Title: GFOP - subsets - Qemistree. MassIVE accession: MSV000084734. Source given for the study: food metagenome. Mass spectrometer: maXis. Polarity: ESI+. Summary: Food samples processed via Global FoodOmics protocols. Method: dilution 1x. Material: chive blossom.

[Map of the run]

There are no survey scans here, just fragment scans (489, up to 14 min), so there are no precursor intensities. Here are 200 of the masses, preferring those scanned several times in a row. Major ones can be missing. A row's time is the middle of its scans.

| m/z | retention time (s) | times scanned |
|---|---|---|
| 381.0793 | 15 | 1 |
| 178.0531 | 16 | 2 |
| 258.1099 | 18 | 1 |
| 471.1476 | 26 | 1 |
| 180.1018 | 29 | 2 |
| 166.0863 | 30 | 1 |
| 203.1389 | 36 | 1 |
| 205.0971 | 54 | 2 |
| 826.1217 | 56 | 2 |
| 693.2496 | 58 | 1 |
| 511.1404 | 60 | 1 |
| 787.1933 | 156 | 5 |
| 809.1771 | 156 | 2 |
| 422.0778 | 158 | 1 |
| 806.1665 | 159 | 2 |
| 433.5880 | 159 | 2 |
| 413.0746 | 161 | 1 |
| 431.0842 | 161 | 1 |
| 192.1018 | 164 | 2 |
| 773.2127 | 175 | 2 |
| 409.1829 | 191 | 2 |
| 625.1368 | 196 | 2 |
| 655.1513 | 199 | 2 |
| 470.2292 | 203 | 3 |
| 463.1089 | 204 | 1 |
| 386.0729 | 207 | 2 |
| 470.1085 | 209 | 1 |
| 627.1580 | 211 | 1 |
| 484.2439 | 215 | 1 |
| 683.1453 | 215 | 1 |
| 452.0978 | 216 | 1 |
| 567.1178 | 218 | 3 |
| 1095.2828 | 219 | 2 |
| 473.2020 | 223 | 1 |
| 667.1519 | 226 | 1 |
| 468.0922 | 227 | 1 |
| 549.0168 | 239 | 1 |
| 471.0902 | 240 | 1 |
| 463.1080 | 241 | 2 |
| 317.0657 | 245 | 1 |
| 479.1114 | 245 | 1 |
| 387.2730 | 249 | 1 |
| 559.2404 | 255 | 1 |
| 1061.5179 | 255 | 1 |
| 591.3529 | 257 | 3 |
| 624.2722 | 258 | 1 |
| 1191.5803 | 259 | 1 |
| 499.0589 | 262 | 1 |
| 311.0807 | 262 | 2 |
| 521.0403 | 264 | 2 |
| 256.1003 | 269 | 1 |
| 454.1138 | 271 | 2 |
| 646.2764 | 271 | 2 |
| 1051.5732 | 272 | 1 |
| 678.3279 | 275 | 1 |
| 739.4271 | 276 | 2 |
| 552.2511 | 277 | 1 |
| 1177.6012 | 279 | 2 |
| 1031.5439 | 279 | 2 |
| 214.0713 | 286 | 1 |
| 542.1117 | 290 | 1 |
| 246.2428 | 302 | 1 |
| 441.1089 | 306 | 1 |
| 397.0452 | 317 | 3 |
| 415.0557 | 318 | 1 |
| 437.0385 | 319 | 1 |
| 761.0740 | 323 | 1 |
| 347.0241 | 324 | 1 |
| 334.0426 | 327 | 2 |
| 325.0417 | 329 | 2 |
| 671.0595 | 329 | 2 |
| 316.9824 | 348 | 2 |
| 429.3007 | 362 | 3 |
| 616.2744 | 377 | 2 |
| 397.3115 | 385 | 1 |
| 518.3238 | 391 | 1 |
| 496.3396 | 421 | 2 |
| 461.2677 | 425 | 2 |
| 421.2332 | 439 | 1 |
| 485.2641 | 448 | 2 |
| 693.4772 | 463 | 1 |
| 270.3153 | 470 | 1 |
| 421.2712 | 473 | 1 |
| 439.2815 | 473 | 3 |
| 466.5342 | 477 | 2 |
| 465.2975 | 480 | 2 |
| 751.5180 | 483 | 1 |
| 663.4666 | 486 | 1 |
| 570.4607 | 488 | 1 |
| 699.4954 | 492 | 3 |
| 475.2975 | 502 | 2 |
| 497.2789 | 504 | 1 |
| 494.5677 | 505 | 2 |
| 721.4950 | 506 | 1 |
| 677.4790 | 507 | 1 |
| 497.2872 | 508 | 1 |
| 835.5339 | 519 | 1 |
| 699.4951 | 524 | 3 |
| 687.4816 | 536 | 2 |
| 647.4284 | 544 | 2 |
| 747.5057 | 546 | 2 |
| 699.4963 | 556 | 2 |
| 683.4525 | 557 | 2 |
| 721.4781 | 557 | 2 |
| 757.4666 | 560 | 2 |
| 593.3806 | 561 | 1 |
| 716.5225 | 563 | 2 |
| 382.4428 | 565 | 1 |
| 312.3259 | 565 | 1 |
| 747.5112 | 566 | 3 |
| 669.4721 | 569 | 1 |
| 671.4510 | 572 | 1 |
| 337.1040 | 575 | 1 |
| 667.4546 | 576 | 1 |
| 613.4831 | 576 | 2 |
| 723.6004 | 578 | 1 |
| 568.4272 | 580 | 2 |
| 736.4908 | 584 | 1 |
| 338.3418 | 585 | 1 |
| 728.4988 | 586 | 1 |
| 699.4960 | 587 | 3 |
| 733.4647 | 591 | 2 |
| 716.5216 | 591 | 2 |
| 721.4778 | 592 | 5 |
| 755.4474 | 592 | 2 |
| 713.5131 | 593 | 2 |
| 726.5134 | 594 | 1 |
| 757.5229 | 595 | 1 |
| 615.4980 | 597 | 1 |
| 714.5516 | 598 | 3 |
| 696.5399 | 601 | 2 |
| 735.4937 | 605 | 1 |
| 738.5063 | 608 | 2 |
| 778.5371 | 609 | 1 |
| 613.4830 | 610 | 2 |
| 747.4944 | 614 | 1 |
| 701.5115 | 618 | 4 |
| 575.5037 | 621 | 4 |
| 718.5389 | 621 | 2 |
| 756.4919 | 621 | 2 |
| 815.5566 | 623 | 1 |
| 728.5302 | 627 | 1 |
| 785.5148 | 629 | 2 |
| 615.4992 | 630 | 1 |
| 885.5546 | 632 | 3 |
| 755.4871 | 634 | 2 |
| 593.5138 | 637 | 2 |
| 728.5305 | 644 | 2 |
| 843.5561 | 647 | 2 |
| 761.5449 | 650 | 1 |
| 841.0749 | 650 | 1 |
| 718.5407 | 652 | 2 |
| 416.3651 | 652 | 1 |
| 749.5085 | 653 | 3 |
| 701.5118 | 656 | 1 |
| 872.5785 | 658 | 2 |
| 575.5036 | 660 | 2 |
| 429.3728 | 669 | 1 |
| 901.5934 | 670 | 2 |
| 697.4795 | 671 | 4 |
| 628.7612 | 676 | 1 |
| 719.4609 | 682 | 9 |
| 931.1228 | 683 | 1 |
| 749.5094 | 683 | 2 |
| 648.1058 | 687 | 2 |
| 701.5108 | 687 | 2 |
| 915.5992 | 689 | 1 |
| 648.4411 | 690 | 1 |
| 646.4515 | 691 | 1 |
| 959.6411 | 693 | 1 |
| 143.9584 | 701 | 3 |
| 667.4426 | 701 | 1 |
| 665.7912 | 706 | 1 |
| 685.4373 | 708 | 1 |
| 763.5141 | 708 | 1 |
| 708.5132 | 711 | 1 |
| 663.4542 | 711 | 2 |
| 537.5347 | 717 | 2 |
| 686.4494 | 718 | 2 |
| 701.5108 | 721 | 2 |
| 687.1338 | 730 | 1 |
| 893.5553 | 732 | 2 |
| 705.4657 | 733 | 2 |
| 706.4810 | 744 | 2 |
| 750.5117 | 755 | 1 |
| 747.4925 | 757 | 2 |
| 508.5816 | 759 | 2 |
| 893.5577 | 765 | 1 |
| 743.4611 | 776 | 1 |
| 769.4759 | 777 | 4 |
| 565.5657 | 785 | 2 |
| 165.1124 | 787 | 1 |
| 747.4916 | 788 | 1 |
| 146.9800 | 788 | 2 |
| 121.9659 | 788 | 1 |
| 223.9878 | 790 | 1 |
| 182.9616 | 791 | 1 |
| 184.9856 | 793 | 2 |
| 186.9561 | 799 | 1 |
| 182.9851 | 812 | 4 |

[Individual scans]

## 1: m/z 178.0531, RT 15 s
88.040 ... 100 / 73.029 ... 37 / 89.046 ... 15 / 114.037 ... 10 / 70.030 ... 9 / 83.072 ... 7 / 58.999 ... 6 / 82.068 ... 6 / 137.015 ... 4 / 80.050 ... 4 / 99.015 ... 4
Fragment formulas: 88.040 C3H6NO2+, 73.029 C3H5O2+. [M+H]+ of C6H11NO3S; best candidate, uncertain: S-(1-Propenyl)-cysteine sulfoxide, CC=C[S+]([O-])CC(N)C(=O)O. (p = 0.53). Likely class: Carboxylic acids and derivatives.
Possible structures for C6H11NO3S [M+H]+ (probability): S-(1-Propenyl)-cysteine sulfoxide, CC=C[S+]([O-])CC(N)C(=O)O, p=0.53 | not listed, p=0.47

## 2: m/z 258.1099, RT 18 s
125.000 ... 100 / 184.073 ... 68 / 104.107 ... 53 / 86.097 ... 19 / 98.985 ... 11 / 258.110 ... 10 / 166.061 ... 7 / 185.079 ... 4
Assigned ions: 184.073 C5H15NO4P+, 125.000 C2H6O4P+, 104.107 C5H14NO+, 86.097 C5H12N+. C8H20NO6P, seen as [M+H]+. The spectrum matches Glycero-3-phosphocholine, C[N+](C)(C)CCOP(=O)([O-])OCC(O)CO (MSI level 2). Belongs to Lipids and lipid-like molecules / Glycerophospholipids.

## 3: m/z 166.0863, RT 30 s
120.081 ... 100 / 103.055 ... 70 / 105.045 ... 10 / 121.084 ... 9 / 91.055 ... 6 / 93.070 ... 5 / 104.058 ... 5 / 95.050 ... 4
Peaks explained: 120.081 C8H10N+, 103.055 C8H7+, 95.050 C6H7O+, 93.070 C7H9+, 91.055 C7H7+. C9H11NO2, seen as [M+H]+. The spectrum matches Phenylalanine, NC(Cc1ccccc1)C(=O)O (MSI level 2). (Organic acids and derivatives > Carboxylic acids and derivatives)

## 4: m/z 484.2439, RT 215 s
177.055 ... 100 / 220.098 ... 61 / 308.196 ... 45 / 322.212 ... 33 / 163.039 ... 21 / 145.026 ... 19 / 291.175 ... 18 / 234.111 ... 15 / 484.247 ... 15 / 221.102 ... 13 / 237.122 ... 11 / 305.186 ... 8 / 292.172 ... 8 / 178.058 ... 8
Assigned ions: 322.212 C17H28N3O3+, 308.196 C16H26N3O3+, 177.055 C10H9O3+. Caffeoyl,feruloyl-spermidine, COc1cc(C=CC(=O)NCCCCNCCCNC(=O)C=Cc2ccc(O)c(O)c2)ccc1O or a close isomer (C26H33N3O6, [M+H]+). (p = 0.95).
Possible structures for C26H33N3O6 [M+H]+ (probability): Caffeoyl,feruloyl-spermidine, COc1cc(C=CC(=O)NCCCCNCCCNC(=O)C=Cc2ccc(O)c(O)c2)ccc1O, p=0.19 | COc1cc(C=CC(=O)N(CCCCN)CCCNC(=O)C=Cc2ccc(O)c(O)c2)ccc1O (in silico), p=0.03 | not listed, p=0.78

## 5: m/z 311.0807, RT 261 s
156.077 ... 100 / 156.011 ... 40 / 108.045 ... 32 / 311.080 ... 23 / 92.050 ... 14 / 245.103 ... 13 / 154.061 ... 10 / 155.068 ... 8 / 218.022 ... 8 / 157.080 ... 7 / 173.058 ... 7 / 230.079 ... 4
Assigned product ions: 156.077 C6H10N3O2+, 156.011 C6H6NO2S+, 108.045 C6H6NO+, 92.050 C6H6N+. Likely Sulfadimethoxine, COc1cc(NS(=O)(=O)c2ccc(N)cc2)nc(OC)n1 (C12H14N4O4S, [M+H]+). (p = 0.79). Likely class: Benzene and substituted derivatives.
Possible structures for C12H14N4O4S [M+H]+ (probability): Sulfadimethoxine, COc1cc(NS(=O)(=O)c2ccc(N)cc2)nc(OC)n1, p=0.79 | sulphamoprine, COc1cc(OC)nc(NS(=O)(=O)c2ccc(N)cc2)n1, p=0.09 | Sulfadoxine, COc1ncnc(NS(=O)(=O)c2ccc(N)cc2)c1OC, p=0.05 | not listed, p=0.07

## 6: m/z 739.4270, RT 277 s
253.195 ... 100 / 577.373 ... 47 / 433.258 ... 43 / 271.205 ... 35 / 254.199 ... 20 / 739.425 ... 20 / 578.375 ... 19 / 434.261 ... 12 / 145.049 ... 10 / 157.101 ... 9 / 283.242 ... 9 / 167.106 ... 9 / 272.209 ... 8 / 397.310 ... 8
Losses from the precursor: C6H10O5 to 577.373. Assigned ions: 577.373 C33H53O8+, 433.258 C25H37O6+, 253.195 C19H25+. Tentatively CC(CCC1(O)OC2CC3C4CC=C5CC(OC6OC(CO)C(O)C(O)C6O)CCC5(C)C4CCC3(C)C2C1C)COC1OC(CO)C(O)C(O)C1O or a related isomer (C39H64O14, [M+H-H2O]+). (p = 0.51). Likely class: Steroids and steroid derivatives.
Possible structures (probability): CC(CCC1(O)OC2CC3C4CC=C5CC(OC6OC(CO)C(O)C(O)C6O)CCC5(C)C4CCC3(C)C2C1C)COC1OC(CO)C(O)C(O)C1O as [M+H-H2O]+, p=0.13 | Funkioside C, CC1CCC2(OC1)OC1CC3C4CC=C5CC(OC6OC(CO)C(OC7OC(CO)C(O)C(O)C7O)C(O)C6O)CCC5(C)C4CCC3(C)C1C2C as [M+H]+, p=0.13 | Melongoside F, CC1CCC2(OC1)OC1CC3C4CC=C5CC(OC6OC(CO)C(O)C(O)C6OC6OC(CO)C(O)C(O)C6O)CCC5(C)C4CCC3(C)C1C2C as [M+H]+, p=0.07 | CC1CCC2(OC1)OC1CC3C4CC=C5CC(OC6OC(CO)C(O)C(OC7OC(CO)C(O)C(O)C7O)C6O)CCC5(C)C4CCC3(C)C1C2C as [M+H]+, p=0.04 | not listed, p=0.63

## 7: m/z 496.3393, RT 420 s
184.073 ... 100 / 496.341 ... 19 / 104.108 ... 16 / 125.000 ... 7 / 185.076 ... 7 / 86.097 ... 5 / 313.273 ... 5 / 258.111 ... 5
Fragment formulas: 184.073 C5H15NO4P+, 125.000 C2H6O4P+, 104.108 C5H14NO+. Level 3: LPC 16:0 | C24H50NO7P | [M+H]+.

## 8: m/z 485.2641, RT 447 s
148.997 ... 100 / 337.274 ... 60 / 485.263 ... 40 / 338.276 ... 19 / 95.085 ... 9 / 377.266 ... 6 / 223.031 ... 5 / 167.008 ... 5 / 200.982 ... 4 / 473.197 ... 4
Fragment formulas: 337.274 C21H37O3+, 148.997 C2H7NaO4P+. Tentatively CCCCCC=CCC=CCCCCCCCC(=O)OCC(O)COP(=O)(O)OCC or a related isomer (C23H43O7P, [M+Na]+). (p = 0.52). Likely class: Glycerophospholipids.
Possible structures for C23H43O7P [M+Na]+ (probability): CCCCCC=CCC=CCCCCCCCC(=O)OCC(O)COP(=O)(O)OCC, p=0.35 | CCCCCC=CCC=CCCCCCCCC(=O)OCC(O)COP(=O)(OC)OC (in silico), p=0.07 | not listed, p=0.58

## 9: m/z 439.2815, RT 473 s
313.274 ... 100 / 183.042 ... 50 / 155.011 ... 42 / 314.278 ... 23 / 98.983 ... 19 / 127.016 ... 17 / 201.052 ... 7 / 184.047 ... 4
Tentatively CCCCCCCCCCCCCCCC(=O)OCC(O)COP(=O)(O)OCC or a related isomer (C21H43O7P, [M+H]+). (p = 0.69) Likely class: Glycerophospholipids.

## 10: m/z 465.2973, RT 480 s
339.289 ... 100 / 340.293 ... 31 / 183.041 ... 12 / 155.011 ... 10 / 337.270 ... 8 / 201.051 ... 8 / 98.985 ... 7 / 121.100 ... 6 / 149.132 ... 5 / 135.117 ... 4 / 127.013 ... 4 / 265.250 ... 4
Tentatively CCCCCCCCC=CCCCCCCCC(=O)OCC(O)COP(=O)(O)OCC or a related isomer (C23H45O7P, [M+H]+). (p = 0.51) Likely class: Glycerophospholipids. Another ion of the same compound would help confirm this.

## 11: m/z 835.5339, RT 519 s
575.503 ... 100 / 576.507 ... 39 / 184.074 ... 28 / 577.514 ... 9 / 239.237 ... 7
Assigned product ions: 575.503 C37H67O4+, 239.237 C16H31O+. Tentatively the lipid PI 34:2 (C43H79O13P, [M+H]+). (p = 0.64)

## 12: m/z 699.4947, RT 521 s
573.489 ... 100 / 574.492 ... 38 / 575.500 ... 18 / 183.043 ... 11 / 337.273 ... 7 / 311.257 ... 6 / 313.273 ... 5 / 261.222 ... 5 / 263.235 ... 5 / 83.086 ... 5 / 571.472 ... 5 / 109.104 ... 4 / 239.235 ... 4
Assigned ions: 573.489 C37H65O4+, 337.273 C21H37O3+, 313.273 C19H37O3+, 311.257 C19H35O3+. Tentatively CCC=CCC=CCC=CCCCCCCCC(=O)OC(COC(=O)CCCCCCCCCCCCCCC)COP(=O)(O)OCC or a related isomer (C39H71O8P, [M+H]+). (p = 0.66) Likely class: Glycerophospholipids.

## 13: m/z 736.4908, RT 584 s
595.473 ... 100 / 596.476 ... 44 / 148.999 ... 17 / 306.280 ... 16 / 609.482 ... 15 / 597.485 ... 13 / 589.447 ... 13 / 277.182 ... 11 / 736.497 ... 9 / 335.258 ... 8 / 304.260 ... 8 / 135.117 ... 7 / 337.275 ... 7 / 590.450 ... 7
Peaks explained: 597.485 C39H65O4+, 335.258 C21H35O3+, 306.280 C20H36NO+, 148.999 C4H6O4P+. Level 3: PE 36:6 | C41H70NO8P | [M+H]+.

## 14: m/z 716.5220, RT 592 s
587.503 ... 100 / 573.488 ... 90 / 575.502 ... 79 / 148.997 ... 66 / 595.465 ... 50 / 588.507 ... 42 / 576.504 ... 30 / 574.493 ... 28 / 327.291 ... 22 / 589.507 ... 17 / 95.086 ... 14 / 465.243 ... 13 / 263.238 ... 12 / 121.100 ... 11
Fragment formulas: 587.503 C38H67O4+, 575.502 C37H67O4+, 573.488 C37H65O4+, 327.291 C20H39O3+, 263.238 C18H31O+, 95.086 C7H11+. Level 3: PE 34:2 | C39H74NO8P | [M+H]+.

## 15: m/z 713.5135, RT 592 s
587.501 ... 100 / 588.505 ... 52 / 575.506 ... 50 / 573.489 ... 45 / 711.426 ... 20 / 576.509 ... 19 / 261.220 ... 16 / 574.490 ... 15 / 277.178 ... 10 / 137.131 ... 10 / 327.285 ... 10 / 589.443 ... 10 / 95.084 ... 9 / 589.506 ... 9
Peaks explained: 587.501 C38H67O4+, 575.506 C37H67O4+, 573.489 C37H65O4+, 261.220 C18H29O+. Tentatively CCC=CCC=CCC=CCCCCCCCC(=O)OC(COC(=O)CCCCCCCCCCCCCCCC)COP(=O)(O)OCC or a related isomer (C40H73O8P, [M+H]+). (p = 0.51)

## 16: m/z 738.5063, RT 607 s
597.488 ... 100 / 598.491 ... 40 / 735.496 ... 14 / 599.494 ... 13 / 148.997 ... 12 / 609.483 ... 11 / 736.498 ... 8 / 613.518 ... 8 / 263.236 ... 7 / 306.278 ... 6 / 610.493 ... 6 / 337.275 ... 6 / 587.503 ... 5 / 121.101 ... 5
Assigned product ions: 613.518 C40H69O4+, 306.278 C20H36NO+, 263.236 C18H31O+. Level 3: PE 36:5 | C41H72NO8P | [M+H]+. Only the total of carbons and double bonds is known.

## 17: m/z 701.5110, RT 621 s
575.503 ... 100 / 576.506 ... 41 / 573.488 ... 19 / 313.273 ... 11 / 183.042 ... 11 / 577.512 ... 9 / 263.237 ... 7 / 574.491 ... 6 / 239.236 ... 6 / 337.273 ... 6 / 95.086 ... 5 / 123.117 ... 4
Assigned ions: 575.503 C37H67O4+, 573.488 C37H65O4+, 313.273 C19H37O3+. Tentatively 1-palmitoyl-2-linoleoyl-glycero-3-phosphoethanol, CCCCCC=CCC=CCCCCCCCC(=O)OC(COC(=O)CCCCCCCCCCCCCCC)COP(=O)(O)OCC or a related isomer (C39H73O8P, [M+H]+). (p = 0.56) Likely class: Glycerophospholipids.

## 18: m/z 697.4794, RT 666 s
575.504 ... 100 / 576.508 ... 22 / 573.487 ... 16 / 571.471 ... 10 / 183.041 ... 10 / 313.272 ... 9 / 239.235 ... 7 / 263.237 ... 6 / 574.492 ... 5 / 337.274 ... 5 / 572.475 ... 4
[M+Na]+ of C37H71O8P; probably CCCCCCC=CCCCCCCCC(=O)OC(COC(=O)CCCCCCCCCCCCCCC)COP(=O)(O)OCC or a near isomer. A better scan would help confirm this. (p = 0.79).
Possible structures for C37H71O8P [M+Na]+ (probability): CCCCCCC=CCCCCCCCC(=O)OC(COC(=O)CCCCCCCCCCCCCCC)COP(=O)(O)OCC, p=0.39 | CCCCCCCCC=CCCCCCCCC(=O)OC(COC(=O)CCCCCCCCCCCCC)COP(=O)(O)OCC, p=0.05 | CCCCC=CCCCCCCCC(=O)OC(COC(=O)CCCCCCCCCCCCCCCCC)COP(=O)(O)OCC, p=0.04 | CCCCCC=CCCCCCCCC(=O)OC(COC(=O)CCCCCCCCCCCCCCCC)COP(=O)(O)OCC, p=0.03 | not listed, p=0.49

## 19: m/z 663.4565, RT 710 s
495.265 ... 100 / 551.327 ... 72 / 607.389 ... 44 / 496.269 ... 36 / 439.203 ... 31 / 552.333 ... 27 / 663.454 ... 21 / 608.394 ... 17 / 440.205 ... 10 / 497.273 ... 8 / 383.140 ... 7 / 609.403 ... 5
Putatively Tris(2,4-di-tert-butylphenyl)phosphate (C42H63O4P, [M+H]+): CC(C)(C)c1ccc(OP(=O)(Oc2ccc(C(C)(C)C)cc2C(C)(C)C)Oc2ccc(C(C)(C)C)cc2C(C)(C)C)c(C(C)(C)C)c1. Compound class: Organic acids and derivatives > Organic phosphoric acids and derivatives.

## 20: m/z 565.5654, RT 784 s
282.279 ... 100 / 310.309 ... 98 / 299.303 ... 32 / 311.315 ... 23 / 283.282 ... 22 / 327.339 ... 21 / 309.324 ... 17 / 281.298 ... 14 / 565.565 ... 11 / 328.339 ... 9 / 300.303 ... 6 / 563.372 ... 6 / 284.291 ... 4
[M+H]+ of C36H72N2O2; probably N-[2-(hexadecanoylamino)ethyl]octadecanamide, CCCCCCCCCCCCCCCCCC(=O)NCCNC(=O)CCCCCCCCCCCCCCC or a near isomer. (p = 0.72) Likely class: Fatty Acyls. A better scan would help confirm this.

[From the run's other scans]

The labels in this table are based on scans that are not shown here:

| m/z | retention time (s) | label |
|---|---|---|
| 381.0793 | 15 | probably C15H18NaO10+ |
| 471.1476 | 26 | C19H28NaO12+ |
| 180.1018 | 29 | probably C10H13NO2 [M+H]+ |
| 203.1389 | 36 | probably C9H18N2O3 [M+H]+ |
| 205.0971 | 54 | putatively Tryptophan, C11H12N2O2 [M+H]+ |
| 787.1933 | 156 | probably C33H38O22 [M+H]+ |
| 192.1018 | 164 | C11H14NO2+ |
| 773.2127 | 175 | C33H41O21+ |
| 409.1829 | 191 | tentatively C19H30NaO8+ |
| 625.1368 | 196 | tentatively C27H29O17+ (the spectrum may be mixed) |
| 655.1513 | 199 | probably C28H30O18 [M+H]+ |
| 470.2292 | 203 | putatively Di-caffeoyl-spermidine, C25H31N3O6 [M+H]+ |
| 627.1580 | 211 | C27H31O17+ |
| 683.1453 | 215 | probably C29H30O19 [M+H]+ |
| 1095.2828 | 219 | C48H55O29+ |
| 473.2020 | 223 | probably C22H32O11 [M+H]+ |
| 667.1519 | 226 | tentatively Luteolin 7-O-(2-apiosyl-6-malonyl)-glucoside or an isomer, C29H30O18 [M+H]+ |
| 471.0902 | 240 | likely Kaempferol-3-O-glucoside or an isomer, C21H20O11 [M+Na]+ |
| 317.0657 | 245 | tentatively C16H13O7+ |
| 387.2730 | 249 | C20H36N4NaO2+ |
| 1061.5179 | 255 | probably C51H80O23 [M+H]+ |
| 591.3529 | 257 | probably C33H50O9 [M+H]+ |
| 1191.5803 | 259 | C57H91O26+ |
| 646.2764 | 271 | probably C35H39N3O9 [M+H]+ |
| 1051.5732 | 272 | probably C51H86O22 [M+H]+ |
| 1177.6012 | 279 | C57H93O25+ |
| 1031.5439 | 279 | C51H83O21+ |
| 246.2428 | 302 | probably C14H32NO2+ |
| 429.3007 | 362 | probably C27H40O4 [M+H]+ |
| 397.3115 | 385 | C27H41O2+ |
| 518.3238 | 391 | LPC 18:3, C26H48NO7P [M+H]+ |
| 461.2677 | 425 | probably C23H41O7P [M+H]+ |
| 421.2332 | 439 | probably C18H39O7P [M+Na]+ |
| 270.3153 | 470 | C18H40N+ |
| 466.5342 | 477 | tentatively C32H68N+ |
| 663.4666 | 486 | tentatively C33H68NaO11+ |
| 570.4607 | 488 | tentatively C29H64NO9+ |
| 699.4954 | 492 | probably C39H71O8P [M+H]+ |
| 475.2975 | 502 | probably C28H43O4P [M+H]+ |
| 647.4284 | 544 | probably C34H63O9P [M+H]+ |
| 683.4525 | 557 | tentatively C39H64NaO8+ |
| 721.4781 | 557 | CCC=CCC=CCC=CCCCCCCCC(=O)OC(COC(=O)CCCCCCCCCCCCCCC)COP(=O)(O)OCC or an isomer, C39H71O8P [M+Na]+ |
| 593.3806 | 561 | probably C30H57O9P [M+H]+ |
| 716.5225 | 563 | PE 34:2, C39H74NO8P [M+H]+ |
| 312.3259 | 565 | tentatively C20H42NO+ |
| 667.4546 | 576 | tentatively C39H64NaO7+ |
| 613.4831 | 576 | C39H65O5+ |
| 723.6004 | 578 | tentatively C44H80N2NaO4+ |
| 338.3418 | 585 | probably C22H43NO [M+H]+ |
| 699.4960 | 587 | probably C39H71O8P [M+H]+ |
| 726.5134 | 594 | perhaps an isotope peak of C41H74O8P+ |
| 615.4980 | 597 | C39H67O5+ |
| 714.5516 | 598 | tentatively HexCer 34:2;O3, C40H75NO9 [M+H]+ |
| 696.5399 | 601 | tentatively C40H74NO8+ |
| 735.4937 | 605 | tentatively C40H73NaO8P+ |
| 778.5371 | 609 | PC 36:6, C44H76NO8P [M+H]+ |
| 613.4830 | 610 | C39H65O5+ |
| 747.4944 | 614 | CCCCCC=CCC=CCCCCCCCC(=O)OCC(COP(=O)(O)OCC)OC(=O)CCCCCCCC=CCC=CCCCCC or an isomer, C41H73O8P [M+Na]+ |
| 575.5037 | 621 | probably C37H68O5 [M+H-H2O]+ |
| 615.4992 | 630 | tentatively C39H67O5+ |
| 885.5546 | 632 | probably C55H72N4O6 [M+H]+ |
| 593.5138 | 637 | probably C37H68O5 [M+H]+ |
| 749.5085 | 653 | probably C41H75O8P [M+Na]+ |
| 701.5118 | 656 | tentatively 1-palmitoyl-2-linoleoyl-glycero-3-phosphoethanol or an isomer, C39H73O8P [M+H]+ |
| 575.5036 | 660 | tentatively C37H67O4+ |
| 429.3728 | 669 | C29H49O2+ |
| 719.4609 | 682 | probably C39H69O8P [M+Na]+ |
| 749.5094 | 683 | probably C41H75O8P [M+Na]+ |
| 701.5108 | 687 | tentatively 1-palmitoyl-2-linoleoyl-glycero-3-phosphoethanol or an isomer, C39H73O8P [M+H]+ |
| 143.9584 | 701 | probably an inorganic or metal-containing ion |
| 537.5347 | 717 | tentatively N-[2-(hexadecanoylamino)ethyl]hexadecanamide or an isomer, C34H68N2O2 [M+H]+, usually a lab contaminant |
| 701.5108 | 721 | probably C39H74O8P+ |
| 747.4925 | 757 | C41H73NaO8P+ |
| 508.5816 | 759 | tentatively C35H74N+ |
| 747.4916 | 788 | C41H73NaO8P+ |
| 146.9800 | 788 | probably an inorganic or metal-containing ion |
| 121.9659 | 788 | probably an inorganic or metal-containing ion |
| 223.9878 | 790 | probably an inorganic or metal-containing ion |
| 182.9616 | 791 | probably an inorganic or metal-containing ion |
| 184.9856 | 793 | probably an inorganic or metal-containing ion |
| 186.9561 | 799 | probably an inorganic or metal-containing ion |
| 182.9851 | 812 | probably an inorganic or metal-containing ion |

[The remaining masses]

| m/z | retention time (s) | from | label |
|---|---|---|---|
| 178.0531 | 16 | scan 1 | tentatively S-(1-Propenyl)-cysteine sulfoxide, C6H11NO3S [M+H]+ |
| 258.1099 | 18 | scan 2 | putatively Glycero-3-phosphocholine, C8H20NO6P [M+H]+ |
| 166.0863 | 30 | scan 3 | putatively Phenylalanine, C9H11NO2 [M+H]+ |
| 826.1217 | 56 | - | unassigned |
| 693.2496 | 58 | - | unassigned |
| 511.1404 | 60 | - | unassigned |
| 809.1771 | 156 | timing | probably [M+Na]+ of the molecule that gives 787.1933 (C33H38O22) |
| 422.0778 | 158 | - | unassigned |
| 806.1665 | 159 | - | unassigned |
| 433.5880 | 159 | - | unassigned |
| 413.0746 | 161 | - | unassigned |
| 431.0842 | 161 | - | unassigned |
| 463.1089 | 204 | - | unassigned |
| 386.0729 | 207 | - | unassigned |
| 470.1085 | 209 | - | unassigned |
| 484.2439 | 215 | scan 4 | Caffeoyl,feruloyl-spermidine or an isomer, C26H33N3O6 [M+H]+ |
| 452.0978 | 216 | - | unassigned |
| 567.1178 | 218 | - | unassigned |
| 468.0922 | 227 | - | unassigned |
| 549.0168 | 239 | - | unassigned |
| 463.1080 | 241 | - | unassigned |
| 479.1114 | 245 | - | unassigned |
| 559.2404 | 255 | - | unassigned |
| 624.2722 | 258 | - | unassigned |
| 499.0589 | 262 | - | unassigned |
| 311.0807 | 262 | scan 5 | likely Sulfadimethoxine, C12H14N4O4S [M+H]+, often an added standard |
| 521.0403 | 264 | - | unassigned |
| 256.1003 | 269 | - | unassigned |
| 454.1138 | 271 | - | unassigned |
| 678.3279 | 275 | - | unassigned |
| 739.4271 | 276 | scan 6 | tentatively CC(CCC1(O)OC2CC3C4CC=C5CC(OC6OC(CO)C(O)C(O)C6O)CCC5(C)C4CCC3(C)C2C1C)COC1OC(CO)C(O)C(O)C1O or an isomer, C39H64O14 [M+H-H2O]+ |
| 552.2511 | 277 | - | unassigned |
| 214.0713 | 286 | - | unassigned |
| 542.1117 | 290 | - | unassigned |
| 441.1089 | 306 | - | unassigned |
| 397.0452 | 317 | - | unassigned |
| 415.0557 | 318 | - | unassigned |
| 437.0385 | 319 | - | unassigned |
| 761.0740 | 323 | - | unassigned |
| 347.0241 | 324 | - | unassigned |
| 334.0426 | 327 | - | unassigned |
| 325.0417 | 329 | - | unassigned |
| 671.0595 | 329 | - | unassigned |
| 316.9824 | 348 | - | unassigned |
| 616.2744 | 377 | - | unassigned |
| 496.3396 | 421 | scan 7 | LPC 16:0, C24H50NO7P [M+H]+ |
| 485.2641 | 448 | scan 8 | tentatively CCCCCC=CCC=CCCCCCCCC(=O)OCC(O)COP(=O)(O)OCC or an isomer, C23H43O7P [M+Na]+ |
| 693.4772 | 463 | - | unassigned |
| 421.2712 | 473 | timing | probably [M+H-H2O]+ of the molecule that gives 439.2815 (tentatively CCCCCCCCCCCCCCCC(=O)OCC(O)COP(=O)(O)OCC or an isomer) |
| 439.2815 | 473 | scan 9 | tentatively CCCCCCCCCCCCCCCC(=O)OCC(O)COP(=O)(O)OCC or an isomer, C21H43O7P [M+H]+ |
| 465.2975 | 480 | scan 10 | tentatively CCCCCCCCC=CCCCCCCCC(=O)OCC(O)COP(=O)(O)OCC or an isomer, C23H45O7P [M+H]+ |
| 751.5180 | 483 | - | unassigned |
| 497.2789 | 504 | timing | probably [M+Na]+ of the molecule that gives 475.2975 (C28H43O4P) |
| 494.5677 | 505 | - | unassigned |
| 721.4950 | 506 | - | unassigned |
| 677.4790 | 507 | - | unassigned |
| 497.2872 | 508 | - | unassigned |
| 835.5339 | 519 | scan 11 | tentatively PI 34:2, C43H79O13P [M+H]+ |
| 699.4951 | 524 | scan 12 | tentatively CCC=CCC=CCC=CCCCCCCCC(=O)OC(COC(=O)CCCCCCCCCCCCCCC)COP(=O)(O)OCC or an isomer, C39H71O8P [M+H]+ |
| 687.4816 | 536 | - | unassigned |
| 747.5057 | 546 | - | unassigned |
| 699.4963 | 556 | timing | probably [M+H]+ of the molecule that gives 721.4781 (C39H71O8P) |
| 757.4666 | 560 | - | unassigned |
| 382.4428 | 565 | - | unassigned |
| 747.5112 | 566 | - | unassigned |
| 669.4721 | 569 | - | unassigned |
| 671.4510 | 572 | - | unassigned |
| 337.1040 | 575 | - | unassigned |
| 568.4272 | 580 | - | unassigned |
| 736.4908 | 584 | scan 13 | PE 36:6, C41H70NO8P [M+H]+ |
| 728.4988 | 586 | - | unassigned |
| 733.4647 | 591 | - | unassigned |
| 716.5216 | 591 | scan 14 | PE 34:2, C39H74NO8P [M+H]+ |
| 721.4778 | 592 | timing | probably [M+Na]+ of the molecule that gives 699.4960 (C39H71O8P) |
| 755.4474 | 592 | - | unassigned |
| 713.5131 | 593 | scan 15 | tentatively CCC=CCC=CCC=CCCCCCCCC(=O)OC(COC(=O)CCCCCCCCCCCCCCCC)COP(=O)(O)OCC or an isomer, C40H73O8P [M+H]+ |
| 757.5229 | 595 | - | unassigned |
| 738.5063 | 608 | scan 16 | PE 36:5, C41H72NO8P [M+H]+ |
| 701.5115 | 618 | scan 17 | tentatively 1-palmitoyl-2-linoleoyl-glycero-3-phosphoethanol or an isomer, C39H73O8P [M+H]+ |
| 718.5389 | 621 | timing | probably [M+NH4]+ of the molecule that gives 701.5115 (C39H73O8P) |
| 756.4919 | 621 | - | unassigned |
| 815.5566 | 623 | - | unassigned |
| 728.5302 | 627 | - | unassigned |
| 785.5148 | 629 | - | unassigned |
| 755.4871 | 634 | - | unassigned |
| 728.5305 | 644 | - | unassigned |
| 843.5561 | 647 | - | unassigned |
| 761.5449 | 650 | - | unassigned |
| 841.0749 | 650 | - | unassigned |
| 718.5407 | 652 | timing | probably [M+NH4]+ of the molecule that gives 701.5118 (C39H73O8P) |
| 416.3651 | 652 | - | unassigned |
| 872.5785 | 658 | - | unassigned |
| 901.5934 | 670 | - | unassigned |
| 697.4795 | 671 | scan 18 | likely CCCCCCC=CCCCCCCCC(=O)OC(COC(=O)CCCCCCCCCCCCCCC)COP(=O)(O)OCC or an isomer, C37H71O8P [M+Na]+ |
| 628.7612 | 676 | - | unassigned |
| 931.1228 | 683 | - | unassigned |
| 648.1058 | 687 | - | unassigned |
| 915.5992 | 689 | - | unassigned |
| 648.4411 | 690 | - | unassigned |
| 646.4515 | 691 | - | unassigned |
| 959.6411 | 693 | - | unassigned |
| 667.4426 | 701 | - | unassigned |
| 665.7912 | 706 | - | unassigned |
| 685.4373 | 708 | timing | probably [M+Na]+ of the molecule that gives 663.4542 (putatively Tris(2,4-di-tert-butylphenyl)phosphate), usually a lab contaminant |
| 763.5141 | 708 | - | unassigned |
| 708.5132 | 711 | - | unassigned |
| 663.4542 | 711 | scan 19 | putatively Tris(2,4-di-tert-butylphenyl)phosphate, C42H63O4P [M+H]+, usually a lab contaminant |
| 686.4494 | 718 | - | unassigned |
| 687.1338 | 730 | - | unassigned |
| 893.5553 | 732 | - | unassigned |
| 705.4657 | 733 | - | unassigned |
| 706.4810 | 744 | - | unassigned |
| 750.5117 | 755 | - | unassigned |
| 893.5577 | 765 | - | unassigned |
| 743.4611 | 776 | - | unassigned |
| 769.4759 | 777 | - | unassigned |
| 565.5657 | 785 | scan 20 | likely N-[2-(hexadecanoylamino)ethyl]octadecanamide or an isomer, C36H72N2O2 [M+H]+, usually a lab contaminant |
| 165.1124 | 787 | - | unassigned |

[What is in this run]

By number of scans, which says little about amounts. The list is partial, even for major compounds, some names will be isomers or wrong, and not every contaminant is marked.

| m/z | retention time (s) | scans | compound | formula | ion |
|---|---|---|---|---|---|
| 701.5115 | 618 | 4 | tentatively 1-palmitoyl-2-linoleoyl-glycero-3-phosphoethanol or an isomer | C39H73O8P | [M+H]+ |
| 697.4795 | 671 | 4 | likely CCCCCCC=CCCCCCCCC(=O)OC(COC(=O)CCCCCCCCCCCCCCC)COP(=O)(O)OCC or an isomer | C37H71O8P | [M+Na]+ |
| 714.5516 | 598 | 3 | tentatively HexCer 34:2;O3 | C40H75NO9 | [M+H]+ |
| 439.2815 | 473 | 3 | tentatively CCCCCCCCCCCCCCCC(=O)OCC(O)COP(=O)(O)OCC or an isomer | C21H43O7P | [M+H]+ |
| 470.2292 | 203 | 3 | putatively Di-caffeoyl-spermidine | C25H31N3O6 | [M+H]+ |
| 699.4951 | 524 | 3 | tentatively CCC=CCC=CCC=CCCCCCCCC(=O)OC(COC(=O)CCCCCCCCCCCCCCC)COP(=O)(O)OCC or an isomer | C39H71O8P | [M+H]+ |
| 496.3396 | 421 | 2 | LPC 16:0 | C24H50NO7P | [M+H]+ |
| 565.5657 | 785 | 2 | likely N-[2-(hexadecanoylamino)ethyl]octadecanamide or an isomer, usually a lab contaminant | C36H72N2O2 | [M+H]+ |
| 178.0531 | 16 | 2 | tentatively S-(1-Propenyl)-cysteine sulfoxide | C6H11NO3S | [M+H]+ |
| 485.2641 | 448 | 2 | tentatively CCCCCC=CCC=CCCCCCCCC(=O)OCC(O)COP(=O)(O)OCC or an isomer | C23H43O7P | [M+Na]+ |
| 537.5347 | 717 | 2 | tentatively N-[2-(hexadecanoylamino)ethyl]hexadecanamide or an isomer, usually a lab contaminant | C34H68N2O2 | [M+H]+ |
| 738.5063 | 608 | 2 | PE 36:5 | C41H72NO8P | [M+H]+ |
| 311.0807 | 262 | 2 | likely Sulfadimethoxine, often an added standard | C12H14N4O4S | [M+H]+ |
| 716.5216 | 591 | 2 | PE 34:2 | C39H74NO8P | [M+H]+ |
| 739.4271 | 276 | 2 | tentatively CC(CCC1(O)OC2CC3C4CC=C5CC(OC6OC(CO)C(O)C(O)C6O)CCC5(C)C4CCC3(C)C2C1C)COC1OC(CO)C(O)C(O)C1O or an isomer | C39H64O14 | [M+H-H2O]+ |
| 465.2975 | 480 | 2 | tentatively CCCCCCCCC=CCCCCCCCC(=O)OCC(O)COP(=O)(O)OCC or an isomer | C23H45O7P | [M+H]+ |
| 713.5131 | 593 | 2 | tentatively CCC=CCC=CCC=CCCCCCCCC(=O)OC(COC(=O)CCCCCCCCCCCCCCCC)COP(=O)(O)OCC or an isomer | C40H73O8P | [M+H]+ |
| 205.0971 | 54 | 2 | putatively Tryptophan | C11H12N2O2 | [M+H]+ |
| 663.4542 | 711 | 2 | putatively Tris(2,4-di-tert-butylphenyl)phosphate, usually a lab contaminant | C42H63O4P | [M+H]+ |
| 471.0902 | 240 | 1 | likely Kaempferol-3-O-glucoside or an isomer | C21H20O11 | [M+Na]+ |
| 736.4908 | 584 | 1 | PE 36:6 | C41H70NO8P | [M+H]+ |
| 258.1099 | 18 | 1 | putatively Glycero-3-phosphocholine | C8H20NO6P | [M+H]+ |
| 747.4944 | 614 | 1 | CCCCCC=CCC=CCCCCCCCC(=O)OCC(COP(=O)(O)OCC)OC(=O)CCCCCCCC=CCC=CCCCCC or an isomer | C41H73O8P | [M+Na]+ |
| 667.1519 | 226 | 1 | tentatively Luteolin 7-O-(2-apiosyl-6-malonyl)-glucoside or an isomer | C29H30O18 | [M+H]+ |
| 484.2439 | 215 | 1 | Caffeoyl,feruloyl-spermidine or an isomer | C26H33N3O6 | [M+H]+ |
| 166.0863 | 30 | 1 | putatively Phenylalanine | C9H11NO2 | [M+H]+ |
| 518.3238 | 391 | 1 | LPC 18:3 | C26H48NO7P | [M+H]+ |
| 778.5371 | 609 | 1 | PC 36:6 | C44H76NO8P | [M+H]+ |
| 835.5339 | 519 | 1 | tentatively PI 34:2 | C43H79O13P | [M+H]+ |